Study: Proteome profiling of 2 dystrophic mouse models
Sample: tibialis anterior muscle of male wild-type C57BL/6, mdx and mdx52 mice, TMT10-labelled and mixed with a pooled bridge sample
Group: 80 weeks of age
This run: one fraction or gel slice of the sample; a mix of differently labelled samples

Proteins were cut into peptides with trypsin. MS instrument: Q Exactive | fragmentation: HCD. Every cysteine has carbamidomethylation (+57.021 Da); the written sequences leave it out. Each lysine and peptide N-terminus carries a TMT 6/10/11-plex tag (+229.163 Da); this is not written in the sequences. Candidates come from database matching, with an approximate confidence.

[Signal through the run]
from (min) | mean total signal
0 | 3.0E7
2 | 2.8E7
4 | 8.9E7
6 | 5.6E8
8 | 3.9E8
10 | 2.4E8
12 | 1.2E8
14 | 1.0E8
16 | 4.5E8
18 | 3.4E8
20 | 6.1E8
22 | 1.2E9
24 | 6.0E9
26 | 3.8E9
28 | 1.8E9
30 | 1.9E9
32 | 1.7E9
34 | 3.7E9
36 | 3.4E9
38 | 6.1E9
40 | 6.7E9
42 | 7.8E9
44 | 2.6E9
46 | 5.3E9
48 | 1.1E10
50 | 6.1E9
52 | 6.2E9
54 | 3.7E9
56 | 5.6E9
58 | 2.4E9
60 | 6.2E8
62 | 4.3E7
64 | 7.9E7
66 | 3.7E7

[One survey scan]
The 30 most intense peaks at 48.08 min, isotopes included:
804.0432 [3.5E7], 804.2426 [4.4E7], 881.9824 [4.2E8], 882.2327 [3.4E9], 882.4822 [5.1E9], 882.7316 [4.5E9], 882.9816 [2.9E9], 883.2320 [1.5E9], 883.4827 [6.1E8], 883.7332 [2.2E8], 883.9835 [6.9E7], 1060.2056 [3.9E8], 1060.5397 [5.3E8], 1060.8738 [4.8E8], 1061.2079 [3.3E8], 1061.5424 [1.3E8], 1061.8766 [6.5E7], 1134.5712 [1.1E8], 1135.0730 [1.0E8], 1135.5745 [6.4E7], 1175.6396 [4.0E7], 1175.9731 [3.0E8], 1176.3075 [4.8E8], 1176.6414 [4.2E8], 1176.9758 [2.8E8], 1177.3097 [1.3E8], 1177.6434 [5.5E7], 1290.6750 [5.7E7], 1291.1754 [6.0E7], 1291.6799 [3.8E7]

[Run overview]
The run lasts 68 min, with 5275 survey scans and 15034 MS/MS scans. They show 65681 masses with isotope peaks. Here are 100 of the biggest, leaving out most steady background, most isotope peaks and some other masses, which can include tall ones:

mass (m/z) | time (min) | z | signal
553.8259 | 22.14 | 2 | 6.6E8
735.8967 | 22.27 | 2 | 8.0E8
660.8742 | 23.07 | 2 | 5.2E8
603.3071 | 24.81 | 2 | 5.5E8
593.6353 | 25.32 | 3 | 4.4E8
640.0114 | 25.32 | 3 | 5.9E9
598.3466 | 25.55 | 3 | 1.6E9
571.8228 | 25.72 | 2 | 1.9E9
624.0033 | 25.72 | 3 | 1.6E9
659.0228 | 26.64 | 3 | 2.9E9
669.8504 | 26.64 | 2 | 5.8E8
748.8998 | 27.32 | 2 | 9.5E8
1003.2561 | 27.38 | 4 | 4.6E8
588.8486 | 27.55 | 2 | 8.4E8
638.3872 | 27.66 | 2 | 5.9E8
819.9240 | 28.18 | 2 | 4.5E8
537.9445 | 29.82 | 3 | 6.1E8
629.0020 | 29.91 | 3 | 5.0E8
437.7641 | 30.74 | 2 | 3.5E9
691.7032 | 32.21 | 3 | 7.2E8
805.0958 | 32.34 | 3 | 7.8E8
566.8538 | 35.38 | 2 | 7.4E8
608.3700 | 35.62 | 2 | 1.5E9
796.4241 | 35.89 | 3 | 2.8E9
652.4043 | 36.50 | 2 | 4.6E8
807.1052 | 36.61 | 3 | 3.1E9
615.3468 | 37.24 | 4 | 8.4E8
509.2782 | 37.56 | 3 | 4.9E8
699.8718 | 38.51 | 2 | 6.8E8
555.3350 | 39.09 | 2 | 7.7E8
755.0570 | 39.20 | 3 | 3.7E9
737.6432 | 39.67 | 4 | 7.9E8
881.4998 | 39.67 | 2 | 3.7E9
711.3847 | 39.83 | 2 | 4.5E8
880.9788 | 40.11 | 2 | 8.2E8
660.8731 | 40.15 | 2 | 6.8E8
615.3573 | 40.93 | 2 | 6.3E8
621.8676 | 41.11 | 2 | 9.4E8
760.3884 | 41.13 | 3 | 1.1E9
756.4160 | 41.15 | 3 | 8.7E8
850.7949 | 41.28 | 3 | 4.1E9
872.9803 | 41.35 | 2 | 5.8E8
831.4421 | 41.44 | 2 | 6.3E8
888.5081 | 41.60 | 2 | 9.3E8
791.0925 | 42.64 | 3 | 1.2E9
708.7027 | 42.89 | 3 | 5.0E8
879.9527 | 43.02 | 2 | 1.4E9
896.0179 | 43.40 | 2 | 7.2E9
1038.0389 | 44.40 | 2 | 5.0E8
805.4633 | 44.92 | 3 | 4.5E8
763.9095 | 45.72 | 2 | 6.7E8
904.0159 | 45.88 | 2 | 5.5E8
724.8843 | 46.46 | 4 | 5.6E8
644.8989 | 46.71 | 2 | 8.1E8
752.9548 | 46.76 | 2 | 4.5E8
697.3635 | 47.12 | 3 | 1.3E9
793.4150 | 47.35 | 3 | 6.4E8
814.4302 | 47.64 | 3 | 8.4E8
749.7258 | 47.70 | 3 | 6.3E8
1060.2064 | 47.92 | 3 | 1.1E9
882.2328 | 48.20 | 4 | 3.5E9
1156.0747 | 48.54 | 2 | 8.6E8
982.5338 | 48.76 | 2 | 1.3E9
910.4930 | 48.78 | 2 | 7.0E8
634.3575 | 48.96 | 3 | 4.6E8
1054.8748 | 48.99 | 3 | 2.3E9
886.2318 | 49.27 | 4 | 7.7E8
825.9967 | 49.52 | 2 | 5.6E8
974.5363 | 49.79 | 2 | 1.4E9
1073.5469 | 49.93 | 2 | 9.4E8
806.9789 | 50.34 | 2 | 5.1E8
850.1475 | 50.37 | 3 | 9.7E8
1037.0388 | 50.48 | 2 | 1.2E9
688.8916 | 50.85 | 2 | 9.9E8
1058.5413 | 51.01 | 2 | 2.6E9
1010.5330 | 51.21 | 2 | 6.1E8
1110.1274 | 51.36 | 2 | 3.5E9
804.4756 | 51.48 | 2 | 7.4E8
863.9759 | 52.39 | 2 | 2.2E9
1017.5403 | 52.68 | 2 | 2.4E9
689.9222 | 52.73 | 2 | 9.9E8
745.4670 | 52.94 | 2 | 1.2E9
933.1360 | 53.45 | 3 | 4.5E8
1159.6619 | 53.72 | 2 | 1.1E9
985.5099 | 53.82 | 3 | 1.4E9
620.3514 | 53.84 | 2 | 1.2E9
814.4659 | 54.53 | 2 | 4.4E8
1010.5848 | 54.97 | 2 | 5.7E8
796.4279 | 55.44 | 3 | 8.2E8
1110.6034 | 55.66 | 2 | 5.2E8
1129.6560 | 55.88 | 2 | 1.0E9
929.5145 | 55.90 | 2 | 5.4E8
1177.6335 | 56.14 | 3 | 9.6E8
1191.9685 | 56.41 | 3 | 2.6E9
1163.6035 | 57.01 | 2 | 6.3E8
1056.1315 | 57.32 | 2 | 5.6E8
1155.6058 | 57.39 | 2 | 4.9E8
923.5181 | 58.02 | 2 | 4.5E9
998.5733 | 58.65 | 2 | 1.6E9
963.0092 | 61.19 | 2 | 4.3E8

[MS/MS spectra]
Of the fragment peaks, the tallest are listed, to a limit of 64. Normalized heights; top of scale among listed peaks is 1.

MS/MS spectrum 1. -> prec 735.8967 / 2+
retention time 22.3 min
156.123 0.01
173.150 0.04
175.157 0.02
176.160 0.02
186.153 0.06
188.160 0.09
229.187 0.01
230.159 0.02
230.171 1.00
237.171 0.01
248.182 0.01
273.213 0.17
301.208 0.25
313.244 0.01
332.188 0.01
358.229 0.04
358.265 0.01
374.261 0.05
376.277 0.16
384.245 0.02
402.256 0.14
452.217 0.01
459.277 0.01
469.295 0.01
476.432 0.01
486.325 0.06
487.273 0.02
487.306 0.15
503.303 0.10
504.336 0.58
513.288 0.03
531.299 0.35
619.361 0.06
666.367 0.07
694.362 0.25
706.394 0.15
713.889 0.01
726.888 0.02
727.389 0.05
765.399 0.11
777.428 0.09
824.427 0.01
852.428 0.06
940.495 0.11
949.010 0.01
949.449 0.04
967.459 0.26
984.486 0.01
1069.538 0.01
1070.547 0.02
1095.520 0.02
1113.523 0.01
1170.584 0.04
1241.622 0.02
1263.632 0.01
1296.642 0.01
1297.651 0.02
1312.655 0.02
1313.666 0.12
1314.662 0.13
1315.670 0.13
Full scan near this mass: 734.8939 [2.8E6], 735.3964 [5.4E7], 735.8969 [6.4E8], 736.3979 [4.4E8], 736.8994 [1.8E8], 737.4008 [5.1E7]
Proposed peptides:
1. ATEYASDQK (0.99)
From: Nebulin (Neb, A0A571BF58)
Fragment matches:
whole tag	230.171
a1	273.213
b1	301.208
y1-H2O	358.265
a2	374.261
y1	376.277
b2-H2O	384.245
b2	402.256
y2-H2O	486.325
y2-NH3	487.306
a3	503.303
y2	504.336
b3-H2O	513.288
b3	531.299
y3	619.361
a4	666.367
b4	694.362
y4	706.394
parent-H2O++	726.888
parent-NH3++	727.389
b5	765.399
y5	777.428
b6	852.428
y6	940.495
b7-H2O	949.449
b7	967.459
y7	1069.538
b8	1095.520
y8	1170.584

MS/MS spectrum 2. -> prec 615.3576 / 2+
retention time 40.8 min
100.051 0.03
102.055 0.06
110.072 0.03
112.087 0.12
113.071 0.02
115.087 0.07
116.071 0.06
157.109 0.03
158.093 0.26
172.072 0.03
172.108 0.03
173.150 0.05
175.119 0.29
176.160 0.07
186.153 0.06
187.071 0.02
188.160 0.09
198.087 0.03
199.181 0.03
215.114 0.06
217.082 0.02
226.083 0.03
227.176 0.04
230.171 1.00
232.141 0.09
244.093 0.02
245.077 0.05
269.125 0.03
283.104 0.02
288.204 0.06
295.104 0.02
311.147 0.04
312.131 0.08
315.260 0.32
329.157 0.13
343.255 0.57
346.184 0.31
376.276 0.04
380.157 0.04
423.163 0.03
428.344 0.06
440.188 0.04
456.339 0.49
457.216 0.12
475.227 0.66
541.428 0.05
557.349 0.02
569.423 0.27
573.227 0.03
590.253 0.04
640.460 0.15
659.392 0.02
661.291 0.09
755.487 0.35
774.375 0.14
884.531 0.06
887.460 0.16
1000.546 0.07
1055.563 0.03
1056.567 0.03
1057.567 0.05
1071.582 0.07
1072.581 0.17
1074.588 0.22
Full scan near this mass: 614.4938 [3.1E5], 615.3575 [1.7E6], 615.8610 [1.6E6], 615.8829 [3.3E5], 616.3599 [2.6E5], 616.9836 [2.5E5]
Proposed peptides:
1. LLLADENGR (0.99)
From: Electrogenic aspartate/glutamate antiporter SLC25A12, mitochondrial (Slc25a12, Q8BH59)
Fragment matches:
immonium E	102.055
immonium R-NH3	112.087
y1-H2O	157.109
y1-NH3	158.093
int(NG)	172.072
y1	175.119
int(AD)	187.071
int(LL-CO)	199.181
y2-NH3	215.114
int(DE-CO)	217.082
int(EN-H2O)	226.083
int(LL)	227.176
whole tag	230.171
y2	232.141
int(EN)	244.093
int(DE)	245.077
a1	315.260
y3-NH3	329.157
b1	343.255
y3	346.184
a2	428.344
b2	456.339
y4-H2O	457.216
y4	475.227
a3	541.428
b3	569.423
y5-NH3	573.227
y5	590.253
b4	640.460
y6	661.291
b5	755.487
y7	774.375
b6	884.531
y8	887.460

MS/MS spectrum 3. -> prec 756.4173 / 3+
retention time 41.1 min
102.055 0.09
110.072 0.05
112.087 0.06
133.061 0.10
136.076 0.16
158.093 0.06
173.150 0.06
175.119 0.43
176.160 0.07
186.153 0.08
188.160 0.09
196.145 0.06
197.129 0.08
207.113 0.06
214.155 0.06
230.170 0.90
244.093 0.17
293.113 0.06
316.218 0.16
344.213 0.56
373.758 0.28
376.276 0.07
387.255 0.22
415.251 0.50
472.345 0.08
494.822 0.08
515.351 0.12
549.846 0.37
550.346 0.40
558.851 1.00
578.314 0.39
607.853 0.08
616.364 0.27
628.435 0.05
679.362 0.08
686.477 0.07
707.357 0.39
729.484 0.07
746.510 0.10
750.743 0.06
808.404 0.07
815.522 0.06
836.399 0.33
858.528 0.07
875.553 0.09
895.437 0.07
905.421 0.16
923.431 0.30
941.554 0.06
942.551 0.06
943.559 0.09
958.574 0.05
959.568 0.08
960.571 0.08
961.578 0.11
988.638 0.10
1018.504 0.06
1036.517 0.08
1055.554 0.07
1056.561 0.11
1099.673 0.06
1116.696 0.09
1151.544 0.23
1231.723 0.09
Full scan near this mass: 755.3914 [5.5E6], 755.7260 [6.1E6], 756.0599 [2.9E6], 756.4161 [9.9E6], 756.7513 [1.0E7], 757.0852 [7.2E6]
Proposed peptides:
1. NAYEESLDQLETLKR (0.99)
From: Myosin-4 (Myh4, Q5SX39) (or a close relative)
Fragment matches:
immonium E	102.055
immonium R-NH3	112.087
immonium Y	136.076
y1-NH3	158.093
y1	175.119
whole tag	230.170
int(DQ)	244.093
int(YE)	293.113
a1	316.218
b1	344.213
y4++	373.758
a2	387.255
b2	415.251
y6++	494.822
y2-NH3	515.351
y7-H2O++	549.846
y7-H2O++ isotope	550.346
y7++	558.851
b3	578.314
y8-NH3++	607.853
y8++	616.364
y3-NH3	628.435
a4	679.362
b4	707.357
y4-NH3	729.484
y4	746.510
parent-NH3+++	750.743
a5	808.404
b5	836.399
y5-NH3	858.528
y5	875.553
a6	895.437
b6-H2O	905.421
b6	923.431
y6	988.638
b7-H2O	1018.504
b7	1036.517
y7-NH3	1099.673
y7	1116.696
b8	1151.544
y8	1231.723

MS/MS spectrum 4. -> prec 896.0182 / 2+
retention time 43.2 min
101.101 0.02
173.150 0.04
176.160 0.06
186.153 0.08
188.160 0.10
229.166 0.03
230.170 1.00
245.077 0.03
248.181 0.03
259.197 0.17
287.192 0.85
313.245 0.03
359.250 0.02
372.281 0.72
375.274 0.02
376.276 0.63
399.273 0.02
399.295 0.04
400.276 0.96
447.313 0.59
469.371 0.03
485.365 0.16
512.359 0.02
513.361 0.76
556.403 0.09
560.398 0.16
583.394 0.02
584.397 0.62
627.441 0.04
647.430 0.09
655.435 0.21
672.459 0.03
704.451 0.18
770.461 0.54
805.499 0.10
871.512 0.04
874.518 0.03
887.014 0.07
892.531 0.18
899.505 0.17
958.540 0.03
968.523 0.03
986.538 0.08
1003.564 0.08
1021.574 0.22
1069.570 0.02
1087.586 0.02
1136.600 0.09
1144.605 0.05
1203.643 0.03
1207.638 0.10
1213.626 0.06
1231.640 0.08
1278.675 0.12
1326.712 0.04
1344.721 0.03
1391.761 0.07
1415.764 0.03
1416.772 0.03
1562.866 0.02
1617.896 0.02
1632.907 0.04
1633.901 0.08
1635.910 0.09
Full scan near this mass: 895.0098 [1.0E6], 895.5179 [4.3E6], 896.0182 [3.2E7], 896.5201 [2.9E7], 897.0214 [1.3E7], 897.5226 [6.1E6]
Proposed peptides:
1. GILAADESTGSIAK (0.99)
From: Fructose-bisphosphate aldolase A (Aldoa, P05064)
Fragment matches:
whole tag	230.170
int(DE)	245.077
a1	259.197
b1	287.192
y1-NH3	359.250
a2	372.281
y1	376.276
b2	400.276
y2	447.313
a3	485.365
b3	513.361
a4	556.403
y3	560.398
b4	584.397
a5	627.441
y4	647.430
b5	655.435
y5	704.451
b6	770.461
y6	805.499
a7	871.512
y7-H2O	874.518
parent-H2O++	887.014
y7	892.531
b7	899.505
a8	958.540
b8-H2O	968.523
b8	986.538
y8-H2O	1003.564
y8	1021.574
b9-H2O	1069.570
b9	1087.586
y9	1136.600
b10	1144.605
a11	1203.643
y10	1207.638
b11-H2O	1213.626
b11	1231.640
y11	1278.675
b12-H2O	1326.712
b12	1344.721
y12	1391.761
b13	1415.764
b13 isotope	1416.772

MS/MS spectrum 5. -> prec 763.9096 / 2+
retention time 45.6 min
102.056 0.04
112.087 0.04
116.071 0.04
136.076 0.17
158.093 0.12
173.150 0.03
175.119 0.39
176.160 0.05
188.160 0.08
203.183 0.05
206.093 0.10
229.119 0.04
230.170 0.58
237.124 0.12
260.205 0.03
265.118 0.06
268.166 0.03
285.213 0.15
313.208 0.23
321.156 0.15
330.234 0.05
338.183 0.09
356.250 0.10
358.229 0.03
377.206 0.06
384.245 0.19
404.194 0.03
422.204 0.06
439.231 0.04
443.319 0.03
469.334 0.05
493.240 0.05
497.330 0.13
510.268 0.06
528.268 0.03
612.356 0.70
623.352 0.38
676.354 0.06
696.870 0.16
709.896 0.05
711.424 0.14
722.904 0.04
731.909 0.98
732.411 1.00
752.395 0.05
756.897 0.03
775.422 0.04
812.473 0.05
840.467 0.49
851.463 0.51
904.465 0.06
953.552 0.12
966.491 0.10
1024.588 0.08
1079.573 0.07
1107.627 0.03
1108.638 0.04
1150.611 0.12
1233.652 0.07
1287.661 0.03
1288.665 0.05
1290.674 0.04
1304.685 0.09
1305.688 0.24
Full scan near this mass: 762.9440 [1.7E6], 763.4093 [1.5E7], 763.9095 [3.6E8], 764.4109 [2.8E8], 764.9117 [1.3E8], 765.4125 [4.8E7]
Proposed peptides:
1. M(ox)ALDVEIATYR (0.99)
From: Desmin (Des, P31001)
Fragment matches:
immonium E	102.056
immonium R-NH3	112.087
immonium Y	136.076
y1-NH3	158.093
y1	175.119
whole tag	230.170
y2-NH3	321.156
y2	338.183
b1	377.206
b2-CH4SO	384.245
y3-NH3	422.204
y3	439.231
y4-NH3	493.240
b3-CH4SO	497.330
y4	510.268
b4-CH4SO	612.356
y5	623.352
b4	676.354
b5-CH4SO	711.424
parent-CH4SO++	731.909
parent-CH4SO++ isotope	732.411
y6	752.395
b5	775.422
b6-CH4SO	840.467
y7	851.463
b6	904.465
b7-CH4SO	953.552
y8	966.491
b8-CH4SO	1024.588
y9	1079.573
y10	1150.611

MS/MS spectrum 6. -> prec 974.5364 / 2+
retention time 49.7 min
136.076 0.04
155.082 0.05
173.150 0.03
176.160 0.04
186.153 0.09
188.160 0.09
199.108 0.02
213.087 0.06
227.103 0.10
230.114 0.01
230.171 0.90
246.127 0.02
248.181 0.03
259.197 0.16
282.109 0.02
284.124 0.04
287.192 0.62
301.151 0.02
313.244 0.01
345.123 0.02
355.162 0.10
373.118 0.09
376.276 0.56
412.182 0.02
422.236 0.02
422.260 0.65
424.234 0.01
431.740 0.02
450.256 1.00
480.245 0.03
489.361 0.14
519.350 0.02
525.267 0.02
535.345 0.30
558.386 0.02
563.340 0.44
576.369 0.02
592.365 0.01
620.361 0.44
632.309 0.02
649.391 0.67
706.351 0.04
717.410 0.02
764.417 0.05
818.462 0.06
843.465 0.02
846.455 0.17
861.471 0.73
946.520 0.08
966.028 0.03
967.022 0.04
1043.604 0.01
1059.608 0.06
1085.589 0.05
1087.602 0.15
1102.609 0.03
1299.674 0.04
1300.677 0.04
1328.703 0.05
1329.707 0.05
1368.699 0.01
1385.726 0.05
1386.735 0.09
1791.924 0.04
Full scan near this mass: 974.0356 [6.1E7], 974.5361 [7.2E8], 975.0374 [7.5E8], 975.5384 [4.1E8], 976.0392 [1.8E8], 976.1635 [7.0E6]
Proposed peptides:
1. GYLGPEQLPDCLK (0.99)
From: Malate dehydrogenase, mitochondrial (Mdh2, P08249)
Fragment matches:
immonium Y	136.076
int(GP)	155.082
int(PE-CO)	199.108
int(PD)	213.087
int(PE)	227.103
whole tag	230.171
a1	259.197
int(GPE)	284.124
b1	287.192
int(PEQ)	355.162
int(PDC)	373.118
y1	376.276
int(GPEQ)	412.182
a2	422.260
b2	450.256
y2	489.361
a3	535.345
b3	563.340
a4	592.365
b4	620.361
y3	649.391
b5	717.410
y4	764.417
a6	818.462
y5-H2O	843.465
b6	846.455
y5	861.471
parent-NH3++	966.028
a8	1059.608
y7-NH3	1085.589
b8	1087.602
y7	1102.609
b10	1299.674
b10 isotope	1300.677
y9	1328.703
y9 isotope	1329.707
y10-NH3	1368.699
y10	1385.726
y10 isotope	1386.735

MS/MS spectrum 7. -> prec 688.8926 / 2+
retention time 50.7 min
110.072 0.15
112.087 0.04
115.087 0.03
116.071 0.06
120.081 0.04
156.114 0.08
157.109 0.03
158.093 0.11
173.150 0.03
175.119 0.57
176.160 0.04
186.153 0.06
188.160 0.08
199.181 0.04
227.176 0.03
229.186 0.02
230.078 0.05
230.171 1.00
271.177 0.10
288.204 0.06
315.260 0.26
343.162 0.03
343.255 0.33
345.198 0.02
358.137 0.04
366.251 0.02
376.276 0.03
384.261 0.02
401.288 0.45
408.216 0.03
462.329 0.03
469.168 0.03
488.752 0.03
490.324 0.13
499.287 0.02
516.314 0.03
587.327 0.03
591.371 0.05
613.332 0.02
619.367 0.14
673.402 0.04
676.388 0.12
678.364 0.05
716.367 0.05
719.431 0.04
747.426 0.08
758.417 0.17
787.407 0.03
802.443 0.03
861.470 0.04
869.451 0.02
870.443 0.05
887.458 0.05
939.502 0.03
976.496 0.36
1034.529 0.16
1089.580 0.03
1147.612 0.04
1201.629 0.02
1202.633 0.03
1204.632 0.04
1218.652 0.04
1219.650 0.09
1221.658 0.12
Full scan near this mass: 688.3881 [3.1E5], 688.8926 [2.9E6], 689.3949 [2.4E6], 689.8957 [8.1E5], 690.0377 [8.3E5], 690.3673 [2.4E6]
Proposed peptides:
1. IFEGANDILR (0.99)
From: Very long-chain specific acyl-CoA dehydrogenase, mitochondrial (Acadvl, P50544)
Fragment matches:
immonium R-NH3	112.087
immonium F	120.081
y1-H2O	157.109
y1-NH3	158.093
y1	175.119
int(IL-CO)	199.181
int(IL)	227.176
int(ND)	230.078
whole tag	230.171
y2-NH3	271.177
y2	288.204
a1	315.260
int(NDI)	343.162
b1	343.255
int(GAND)	358.137
y3-NH3	384.261
y3	401.288
a2	462.329
b2	490.324
y4-NH3	499.287
y4	516.314
a3	591.371
y5-NH3	613.332
b3	619.367
b4	676.388
a5	719.431
b5	747.426
y7	758.417
b6	861.470
y8-H2O	869.451
y8	887.458
b7	976.496
y9	1034.529
b8	1089.580

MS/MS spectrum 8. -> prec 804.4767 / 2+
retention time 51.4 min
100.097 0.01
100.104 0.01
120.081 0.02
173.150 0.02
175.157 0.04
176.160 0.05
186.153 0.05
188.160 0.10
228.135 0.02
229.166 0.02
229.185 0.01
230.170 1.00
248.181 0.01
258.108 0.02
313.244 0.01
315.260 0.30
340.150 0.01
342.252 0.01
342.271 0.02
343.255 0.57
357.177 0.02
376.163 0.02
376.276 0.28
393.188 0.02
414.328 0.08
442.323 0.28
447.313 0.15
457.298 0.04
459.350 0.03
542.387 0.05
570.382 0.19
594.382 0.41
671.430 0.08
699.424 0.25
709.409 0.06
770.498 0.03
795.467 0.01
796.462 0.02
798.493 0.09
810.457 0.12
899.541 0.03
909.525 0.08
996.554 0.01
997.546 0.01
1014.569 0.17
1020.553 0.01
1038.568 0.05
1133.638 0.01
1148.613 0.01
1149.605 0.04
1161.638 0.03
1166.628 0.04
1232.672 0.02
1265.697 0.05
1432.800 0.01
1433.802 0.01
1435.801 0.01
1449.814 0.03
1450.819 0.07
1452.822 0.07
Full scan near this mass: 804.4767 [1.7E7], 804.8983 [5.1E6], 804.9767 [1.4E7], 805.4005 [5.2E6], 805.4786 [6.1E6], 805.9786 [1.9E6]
Proposed peptides:
1. LVQEVTDFAK (0.99)
From: Albumin (Alb, P07724)
Fragment matches:
immonium F	120.081
int(VQ)	228.135
whole tag	230.170
int(QE)	258.108
a1	315.260
b1	343.255
int(VQE)	357.177
y1	376.276
a2	414.328
b2	442.323
y2	447.313
a3	542.387
b3	570.382
y3	594.382
a4	671.430
b4	699.424
y4	709.409
a5	770.498
parent-H2O++	795.467
b5	798.493
y5	810.457
b6	899.541
y6	909.525
b7-H2O	996.554
b7-NH3	997.546
b7	1014.569
y7-H2O	1020.553
y7	1038.568
a8	1133.638
y8-H2O	1148.613
y8-NH3	1149.605
b8	1161.638
y8	1166.628
b9	1232.672
y9	1265.697

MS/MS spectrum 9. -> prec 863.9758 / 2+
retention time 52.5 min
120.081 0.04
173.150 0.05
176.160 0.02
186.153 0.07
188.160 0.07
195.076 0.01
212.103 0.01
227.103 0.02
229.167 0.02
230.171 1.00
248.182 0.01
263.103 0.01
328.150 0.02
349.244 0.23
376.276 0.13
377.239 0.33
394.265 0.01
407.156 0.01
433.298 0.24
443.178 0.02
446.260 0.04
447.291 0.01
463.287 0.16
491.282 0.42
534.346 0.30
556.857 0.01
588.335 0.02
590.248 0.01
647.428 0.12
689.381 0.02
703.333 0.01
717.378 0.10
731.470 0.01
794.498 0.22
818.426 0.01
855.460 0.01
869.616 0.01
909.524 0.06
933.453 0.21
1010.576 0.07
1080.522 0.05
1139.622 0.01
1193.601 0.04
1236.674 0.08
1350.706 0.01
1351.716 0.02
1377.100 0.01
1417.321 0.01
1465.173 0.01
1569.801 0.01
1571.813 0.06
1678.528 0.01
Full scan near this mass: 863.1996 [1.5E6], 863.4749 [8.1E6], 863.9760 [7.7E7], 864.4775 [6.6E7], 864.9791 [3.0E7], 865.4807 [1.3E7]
Proposed peptides:
1. FNPETDFLTGK (0.99)
From: Aconitate hydratase, mitochondrial (Aco2, Q99KI0)
Fragment matches:
immonium F	120.081
int(NP)	212.103
int(PE)	227.103
whole tag	230.171
int(DF)	263.103
int(PET)	328.150
a1	349.244
y1	376.276
b1	377.239
y2	433.298
int(PETD)	443.178
y6-H2O++	446.260
a2	463.287
b2	491.282
y3	534.346
b3	588.335
int(PETDF)	590.248
y4	647.428
a4	689.381
int(PETDFL)	703.333
b4	717.378
y5	794.498
b5	818.426
parent-NH3++	855.460
y6	909.524
b6	933.453
y7	1010.576
b7	1080.522
y8	1139.622
b8	1193.601
y9	1236.674
y10	1350.706
y10 isotope	1351.716

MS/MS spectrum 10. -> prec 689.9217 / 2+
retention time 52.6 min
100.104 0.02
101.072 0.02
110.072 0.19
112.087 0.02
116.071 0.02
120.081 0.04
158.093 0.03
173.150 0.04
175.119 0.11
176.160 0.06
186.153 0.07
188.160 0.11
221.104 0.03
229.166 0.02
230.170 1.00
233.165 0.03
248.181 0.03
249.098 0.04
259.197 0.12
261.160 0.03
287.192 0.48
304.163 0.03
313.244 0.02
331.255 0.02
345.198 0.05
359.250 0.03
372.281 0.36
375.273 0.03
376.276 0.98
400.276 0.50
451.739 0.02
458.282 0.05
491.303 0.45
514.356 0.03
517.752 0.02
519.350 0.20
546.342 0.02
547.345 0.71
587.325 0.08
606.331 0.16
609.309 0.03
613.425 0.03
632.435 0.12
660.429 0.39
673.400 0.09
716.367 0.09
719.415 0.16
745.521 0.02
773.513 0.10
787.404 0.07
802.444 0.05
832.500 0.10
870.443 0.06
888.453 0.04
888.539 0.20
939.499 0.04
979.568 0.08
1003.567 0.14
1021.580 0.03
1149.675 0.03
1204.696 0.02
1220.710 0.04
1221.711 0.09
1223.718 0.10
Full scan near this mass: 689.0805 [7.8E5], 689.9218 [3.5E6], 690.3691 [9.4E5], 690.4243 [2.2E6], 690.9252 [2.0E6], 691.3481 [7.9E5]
Proposed peptides:
1. GLFIIDDK (0.99)
From: Peroxiredoxin-1 (Prdx1, P35700) (or a close relative)
Fragment matches:
immonium F	120.081
whole tag	230.170
int(LF-CO)	233.165
a1	259.197
int(LF)	261.160
b1	287.192
y1-NH3	359.250
a2	372.281
y1	376.276
b2	400.276
y2	491.303
a3	519.350
b3	547.345
y3	606.331
a4	632.435
b4	660.429
y4	719.415
a5	745.521
b5	773.513
y5	832.500
b6	888.539
y6	979.568
b7	1003.567

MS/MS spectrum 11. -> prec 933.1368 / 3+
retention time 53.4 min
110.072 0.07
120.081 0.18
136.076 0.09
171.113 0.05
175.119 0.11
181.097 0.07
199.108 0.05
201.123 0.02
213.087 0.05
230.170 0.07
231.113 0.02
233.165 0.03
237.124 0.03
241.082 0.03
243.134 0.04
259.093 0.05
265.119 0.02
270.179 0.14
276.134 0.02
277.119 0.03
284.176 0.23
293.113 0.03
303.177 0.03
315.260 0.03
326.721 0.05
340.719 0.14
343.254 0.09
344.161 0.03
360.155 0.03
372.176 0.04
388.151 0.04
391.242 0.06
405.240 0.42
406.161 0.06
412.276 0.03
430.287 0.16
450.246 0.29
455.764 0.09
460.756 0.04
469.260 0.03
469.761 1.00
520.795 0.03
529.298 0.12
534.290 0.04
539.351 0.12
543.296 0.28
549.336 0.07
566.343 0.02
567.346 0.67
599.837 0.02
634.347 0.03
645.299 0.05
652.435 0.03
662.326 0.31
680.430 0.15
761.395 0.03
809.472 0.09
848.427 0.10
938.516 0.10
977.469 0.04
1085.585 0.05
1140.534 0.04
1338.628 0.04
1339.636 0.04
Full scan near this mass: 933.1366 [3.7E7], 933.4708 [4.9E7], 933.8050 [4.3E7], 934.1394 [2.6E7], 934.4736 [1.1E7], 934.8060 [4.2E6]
Proposed peptides:
1. LSHIEEFISSSPTYESVPDFQR (0.99)
From: AMP deaminase 1 (Ampd1, Q3V1D3)
Fragment matches:
immonium H	110.072
immonium F	120.081
immonium Y	136.076
int(PT-CO)	171.113
y1	175.119
int(PT-H2O)	181.097
int(PT)	199.108
int(IS)	201.123
int(PD)	213.087
whole tag	230.170
int(TY-CO)	237.124
int(EE-H2O)	241.082
int(IE)	243.134
int(EE)	259.093
int(TY)	265.119
int(FQ)	276.134
int(EF)	277.119
b3++	284.176
int(YE)	293.113
y2	303.177
a1	315.260
b4++	340.719
b1	343.254
int(PDF)	360.155
int(IEE)	372.176
int(EEF-H2O)	388.151
b5++	405.240
int(EEF)	406.161
b2-H2O	412.276
b2	430.287
y3	450.246
b6-H2O++	460.756
b6++	469.761
b7-H2O++	534.290
a3	539.351
b7++	543.296
b3-H2O	549.336
b3	567.346
b8++	599.837
b9-H2O++	634.347
y5-NH3	645.299
a4	652.435
y5	662.326
b4	680.430
y6	761.395
b5	809.472
y7	848.427
b6	938.516
y8	977.469
b7	1085.585
y9	1140.534
y11	1338.628
y11 isotope	1339.636

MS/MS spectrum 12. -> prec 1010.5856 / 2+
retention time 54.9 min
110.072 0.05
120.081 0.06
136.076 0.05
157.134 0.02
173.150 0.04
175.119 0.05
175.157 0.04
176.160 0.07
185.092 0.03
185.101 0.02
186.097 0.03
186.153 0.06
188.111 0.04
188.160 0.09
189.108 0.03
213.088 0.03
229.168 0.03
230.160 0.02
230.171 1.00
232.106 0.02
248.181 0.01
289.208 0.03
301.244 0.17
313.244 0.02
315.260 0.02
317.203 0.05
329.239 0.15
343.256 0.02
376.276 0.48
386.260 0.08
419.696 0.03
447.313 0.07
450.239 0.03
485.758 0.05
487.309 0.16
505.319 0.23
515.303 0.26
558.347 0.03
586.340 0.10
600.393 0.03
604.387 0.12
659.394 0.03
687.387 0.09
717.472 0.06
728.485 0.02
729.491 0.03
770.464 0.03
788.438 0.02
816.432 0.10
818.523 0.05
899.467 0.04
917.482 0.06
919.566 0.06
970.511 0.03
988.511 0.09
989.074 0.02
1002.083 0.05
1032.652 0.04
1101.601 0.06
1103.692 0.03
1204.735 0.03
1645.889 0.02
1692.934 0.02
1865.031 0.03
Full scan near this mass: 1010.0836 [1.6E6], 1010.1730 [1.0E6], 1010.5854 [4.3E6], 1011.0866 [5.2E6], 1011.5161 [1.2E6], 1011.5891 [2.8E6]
Proposed peptides:
1. VGEATETALTTLVEK (0.99)
From: Sarcoplasmic/endoplasmic reticulum calcium ATPase 1 (Atp2a1, Q8R429)
Fragment matches:
whole tag	230.171
a1	301.244
b1	329.239
y1	376.276
b2	386.260
a3	487.309
y2	505.319
b3	515.303
a4	558.347
b4	586.340
y3	604.387
a5	659.394
b5	687.387
y4	717.472
a6	788.438
b6	816.432
y5	818.523
b7-H2O	899.467
b7	917.482
y6	919.566
b8-H2O	970.511
b8	988.511
y7	1032.652
b9	1101.601
y8	1103.692
y9	1204.735

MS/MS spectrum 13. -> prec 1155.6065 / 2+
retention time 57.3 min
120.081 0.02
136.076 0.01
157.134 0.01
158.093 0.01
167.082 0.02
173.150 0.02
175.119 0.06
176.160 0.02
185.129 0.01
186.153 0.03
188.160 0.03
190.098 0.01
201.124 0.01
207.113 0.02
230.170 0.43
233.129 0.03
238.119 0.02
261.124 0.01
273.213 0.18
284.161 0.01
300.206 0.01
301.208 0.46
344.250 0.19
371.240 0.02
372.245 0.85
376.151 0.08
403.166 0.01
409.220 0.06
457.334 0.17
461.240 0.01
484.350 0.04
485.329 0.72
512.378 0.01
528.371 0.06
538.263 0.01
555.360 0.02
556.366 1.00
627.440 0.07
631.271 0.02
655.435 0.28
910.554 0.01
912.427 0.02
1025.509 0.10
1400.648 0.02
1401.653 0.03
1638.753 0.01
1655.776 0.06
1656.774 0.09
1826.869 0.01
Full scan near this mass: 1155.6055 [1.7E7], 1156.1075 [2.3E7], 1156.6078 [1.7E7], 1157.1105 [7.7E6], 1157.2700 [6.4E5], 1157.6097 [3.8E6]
Proposed peptides:
1. AAIAVPSAPYDITCLESFR (0.99)
From: a variant or close relative of Myomesin-1 (Myom1, Q62234)
Fragment matches:
immonium F	120.081
immonium Y	136.076
int(AI-CO)	157.134
y1-NH3	158.093
y1	175.119
int(AI)	185.129
whole tag	230.170
int(PY-CO)	233.129
int(PY)	261.124
a1	273.213
int(VPS)	284.161
b1	301.208
a2	344.250
b2	372.245
int(PYD)	376.151
int(CLE)	403.166
y3	409.220
a3	457.334
b3	485.329
a4	528.371
y4	538.263
b4	556.366
a5	627.440
int(PSAPYD)	631.271
b5	655.435
b8	910.554
y7	912.427
y8	1025.509
y11	1400.648
y11 isotope	1401.653
y14-NH3	1638.753
y14	1655.776
y14 isotope	1656.774

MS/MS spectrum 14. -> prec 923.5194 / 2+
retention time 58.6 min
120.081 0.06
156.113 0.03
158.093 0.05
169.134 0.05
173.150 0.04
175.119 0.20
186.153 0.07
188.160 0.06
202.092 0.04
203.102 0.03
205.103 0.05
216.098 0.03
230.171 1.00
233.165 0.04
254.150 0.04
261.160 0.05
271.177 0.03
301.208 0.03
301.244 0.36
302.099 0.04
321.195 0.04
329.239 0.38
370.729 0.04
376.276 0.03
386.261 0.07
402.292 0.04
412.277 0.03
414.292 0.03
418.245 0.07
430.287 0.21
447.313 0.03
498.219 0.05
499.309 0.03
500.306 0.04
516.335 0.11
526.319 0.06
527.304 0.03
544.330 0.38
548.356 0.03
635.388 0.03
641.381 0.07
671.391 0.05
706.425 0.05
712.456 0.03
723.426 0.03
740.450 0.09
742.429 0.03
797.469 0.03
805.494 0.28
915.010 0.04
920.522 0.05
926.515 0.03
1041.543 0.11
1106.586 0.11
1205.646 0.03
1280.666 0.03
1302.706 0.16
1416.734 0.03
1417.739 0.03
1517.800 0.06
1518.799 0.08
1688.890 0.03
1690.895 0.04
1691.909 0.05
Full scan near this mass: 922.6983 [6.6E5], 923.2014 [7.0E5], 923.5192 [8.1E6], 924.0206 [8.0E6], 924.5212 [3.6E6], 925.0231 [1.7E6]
Proposed peptides:
1. VTNPVGEDVASIFLR (0.99)
From: Myosin-binding protein C, fast-type (Mybpc2, Q5XKE0)
Fragment matches:
immonium F	120.081
y1-NH3	158.093
y1	175.119
int(TN)	216.098
whole tag	230.171
int(IF-CO)	233.165
int(PVG)	254.150
int(IF)	261.160
y2-NH3	271.177
a1	301.244
int(GED)	302.099
b1	329.239
a2	402.292
b2-H2O	412.277
y3-NH3	418.245
b2	430.287
int(PVGED)	498.219
a3	516.335
b3-H2O	526.319
b3-NH3	527.304
b3	544.330
y4	548.356
y5	635.388
b4	641.381
y6	706.425
a5	712.456
b5-NH3	723.426
b5	740.450
b6	797.469
y7	805.494
parent-NH3++	915.010
y8	920.522
b7	926.515
b8	1041.543
y10	1106.586
y11	1205.646
b11-H2O	1280.666
y12	1302.706
y14	1517.800
y14 isotope	1518.799

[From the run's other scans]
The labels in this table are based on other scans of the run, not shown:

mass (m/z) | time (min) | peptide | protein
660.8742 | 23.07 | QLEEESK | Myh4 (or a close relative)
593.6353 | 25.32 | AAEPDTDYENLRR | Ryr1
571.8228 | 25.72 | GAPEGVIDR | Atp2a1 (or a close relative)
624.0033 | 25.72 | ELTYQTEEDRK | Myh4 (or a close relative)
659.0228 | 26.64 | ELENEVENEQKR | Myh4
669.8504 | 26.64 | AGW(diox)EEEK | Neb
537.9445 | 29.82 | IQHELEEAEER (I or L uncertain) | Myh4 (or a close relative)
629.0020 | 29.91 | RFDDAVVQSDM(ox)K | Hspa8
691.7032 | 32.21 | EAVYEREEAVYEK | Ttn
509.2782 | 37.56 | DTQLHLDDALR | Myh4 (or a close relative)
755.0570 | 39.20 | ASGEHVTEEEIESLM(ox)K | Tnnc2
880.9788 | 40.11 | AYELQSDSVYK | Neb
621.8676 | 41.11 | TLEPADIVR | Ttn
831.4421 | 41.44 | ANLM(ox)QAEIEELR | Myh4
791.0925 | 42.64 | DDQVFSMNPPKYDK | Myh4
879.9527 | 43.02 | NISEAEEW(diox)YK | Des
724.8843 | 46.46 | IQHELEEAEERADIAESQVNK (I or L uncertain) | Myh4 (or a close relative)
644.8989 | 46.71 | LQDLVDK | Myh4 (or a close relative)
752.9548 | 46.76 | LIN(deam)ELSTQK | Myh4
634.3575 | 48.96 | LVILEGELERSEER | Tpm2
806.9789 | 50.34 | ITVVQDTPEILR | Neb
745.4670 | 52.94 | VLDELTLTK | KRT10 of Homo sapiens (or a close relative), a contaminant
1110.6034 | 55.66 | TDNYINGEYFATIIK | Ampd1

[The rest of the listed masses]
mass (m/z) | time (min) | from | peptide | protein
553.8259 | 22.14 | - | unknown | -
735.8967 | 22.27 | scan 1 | ATEYASDQK | Neb
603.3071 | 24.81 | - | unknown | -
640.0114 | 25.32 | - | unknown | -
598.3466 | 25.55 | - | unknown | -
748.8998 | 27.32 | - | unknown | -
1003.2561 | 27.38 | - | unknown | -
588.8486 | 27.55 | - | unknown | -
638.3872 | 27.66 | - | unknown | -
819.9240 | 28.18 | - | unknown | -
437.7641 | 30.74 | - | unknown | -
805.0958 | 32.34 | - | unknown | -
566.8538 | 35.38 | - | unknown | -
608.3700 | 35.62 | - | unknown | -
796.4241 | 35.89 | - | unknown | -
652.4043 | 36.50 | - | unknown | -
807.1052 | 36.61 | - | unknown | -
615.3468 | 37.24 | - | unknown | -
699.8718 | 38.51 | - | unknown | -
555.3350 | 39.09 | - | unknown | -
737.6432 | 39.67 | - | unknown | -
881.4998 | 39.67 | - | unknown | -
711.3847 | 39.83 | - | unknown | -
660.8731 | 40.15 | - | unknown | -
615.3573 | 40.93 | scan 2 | LLLADENGR | Slc25a12
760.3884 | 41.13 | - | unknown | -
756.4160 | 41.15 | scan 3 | NAYEESLDQLETLKR | Myh4 (or a close relative)
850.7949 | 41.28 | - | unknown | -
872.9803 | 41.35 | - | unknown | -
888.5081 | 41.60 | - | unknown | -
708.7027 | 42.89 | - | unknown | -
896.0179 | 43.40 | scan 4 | GILAADESTGSIAK | Aldoa
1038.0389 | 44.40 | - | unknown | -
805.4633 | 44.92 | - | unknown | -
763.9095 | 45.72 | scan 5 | M(ox)ALDVEIATYR | Des
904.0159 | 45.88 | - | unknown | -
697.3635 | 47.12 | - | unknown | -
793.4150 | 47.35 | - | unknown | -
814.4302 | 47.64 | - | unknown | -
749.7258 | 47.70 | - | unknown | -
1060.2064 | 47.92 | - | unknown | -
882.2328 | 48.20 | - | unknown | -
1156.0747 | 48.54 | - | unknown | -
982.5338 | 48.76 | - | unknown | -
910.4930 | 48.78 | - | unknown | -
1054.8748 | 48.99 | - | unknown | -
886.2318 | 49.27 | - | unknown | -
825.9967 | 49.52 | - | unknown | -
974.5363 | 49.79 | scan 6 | GYLGPEQLPDCLK | Mdh2
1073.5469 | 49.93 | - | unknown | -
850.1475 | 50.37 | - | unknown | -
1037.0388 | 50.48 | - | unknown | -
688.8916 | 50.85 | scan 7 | IFEGANDILR | Acadvl
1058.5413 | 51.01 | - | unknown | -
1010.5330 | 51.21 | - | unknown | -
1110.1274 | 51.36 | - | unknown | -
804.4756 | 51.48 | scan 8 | LVQEVTDFAK | Alb
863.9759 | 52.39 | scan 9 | FNPETDFLTGK | Aco2
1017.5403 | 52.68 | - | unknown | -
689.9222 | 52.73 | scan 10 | GLFIIDDK | Prdx1 (or a close relative)
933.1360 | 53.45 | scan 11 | LSHIEEFISSSPTYESVPDFQR | Ampd1
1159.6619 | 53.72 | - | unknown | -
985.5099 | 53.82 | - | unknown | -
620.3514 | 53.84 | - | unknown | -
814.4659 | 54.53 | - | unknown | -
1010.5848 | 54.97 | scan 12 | VGEATETALTTLVEK | Atp2a1
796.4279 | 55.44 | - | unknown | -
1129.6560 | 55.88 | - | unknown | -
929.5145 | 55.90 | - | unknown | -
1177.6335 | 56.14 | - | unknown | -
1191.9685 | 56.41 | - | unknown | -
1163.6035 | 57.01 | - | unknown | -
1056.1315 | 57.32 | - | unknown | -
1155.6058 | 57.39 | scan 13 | AAIAVPSAPYDITCLESFR | a variant or close relative of Myom1
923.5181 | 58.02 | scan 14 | VTNPVGEDVASIFLR | Mybpc2
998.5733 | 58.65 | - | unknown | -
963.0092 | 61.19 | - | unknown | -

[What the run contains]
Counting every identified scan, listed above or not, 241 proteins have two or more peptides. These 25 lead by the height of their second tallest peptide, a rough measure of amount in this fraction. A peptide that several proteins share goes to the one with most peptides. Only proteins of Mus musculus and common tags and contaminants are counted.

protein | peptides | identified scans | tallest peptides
Myosin-4 (Myh4, Q5SX39) | 99 | 214 | 6.7E9 2.9E9 1.6E9
Nebulin (Neb, A0A571BF58) | 74 | 104 | 8.2E8 8.0E8 5.8E8
Titin (Ttn, A2ASS6) | 204 | 246 | 9.4E8 7.2E8 3.8E8
Desmin (Des, P31001) | 10 | 16 | 1.4E9 6.7E8 6.6E7
Sarcoplasmic/endoplasmic reticulum calcium ATPase 1 (Atp2a1, Q8R429) | 20 | 37 | 1.9E9 5.7E8 2.0E8
Actin, alpha skeletal muscle (Acta1, P68134) | 13 | 30 | 7.3E8 5.5E8 2.6E8
AMP deaminase 1 (Ampd1, Q3V1D3) | 7 | 12 | 5.2E8 4.5E8 1.4E8
Tropomyosin beta chain (Tpm2, P58774) | 14 | 16 | 4.6E8 4.2E8 2.7E8
Myosin-1 (Myh1, Q5SX40) | 30 | 65 | 3.3E9 4.1E8 3.4E8
Parvalbumin alpha (Pvalb, P32848) | 5 | 11 | 3.9E8 3.0E8 8.7E7
Troponin C, skeletal muscle (Tnnc2, P20801) | 5 | 21 | 3.7E9 2.5E8 7.5E7
Creatine kinase M-type (Ckm, P07310) | 13 | 23 | 2.6E8 2.4E8 5.8E7
Tropomyosin alpha-1 chain (Tpm1, P58771) | 22 | 32 | 2.5E8 1.9E8 1.5E8
Beta-enolase (Eno3, P21550) | 9 | 14 | 1.4E8 1.3E8 9.9E7
L-lactate dehydrogenase A chain (Ldha, P06151) | 4 | 5 | 2.6E9 1.2E8 9.8E7
Filamin-C (Flnc, Q8VHX6) | 13 | 13 | 1.8E8 1.1E8 9.6E6
Aconitate hydratase, mitochondrial (Aco2, Q99KI0) | 11 | 13 | 2.2E9 1.0E8 3.8E7
Glyceraldehyde-3-phosphate dehydrogenase (Gapdh, P16858) | 4 | 8 | 1.4E8 1.0E8 5.2E7
Myomesin-1 (Myom1, Q62234) | 13 | 19 | 4.9E8 9.7E7 2.8E7
Myosin regulatory light chain 11 (Myl11, P97457) | 15 | 25 | 2.9E8 9.6E7 5.1E7
Ryanodine receptor 1 (Ryr1, E9PZQ0) | 13 | 15 | 4.4E8 9.3E7 2.9E7
Fructose-bisphosphate aldolase A (Aldoa, P05064) | 12 | 20 | 7.2E9 8.9E7 3.9E7
Myosin light chain 1/3, skeletal muscle isoform (Myl1, P05977) | 12 | 18 | 1.7E8 8.9E7 2.5E7
Albumin (Alb, P07724) | 8 | 8 | 7.4E8 8.7E7 7.3E7
ATP synthase F(1) complex catalytic subunit beta, mitochondrial (Atp5f1b, P56480) | 8 | 17 | 2.3E9 7.7E7 6.1E7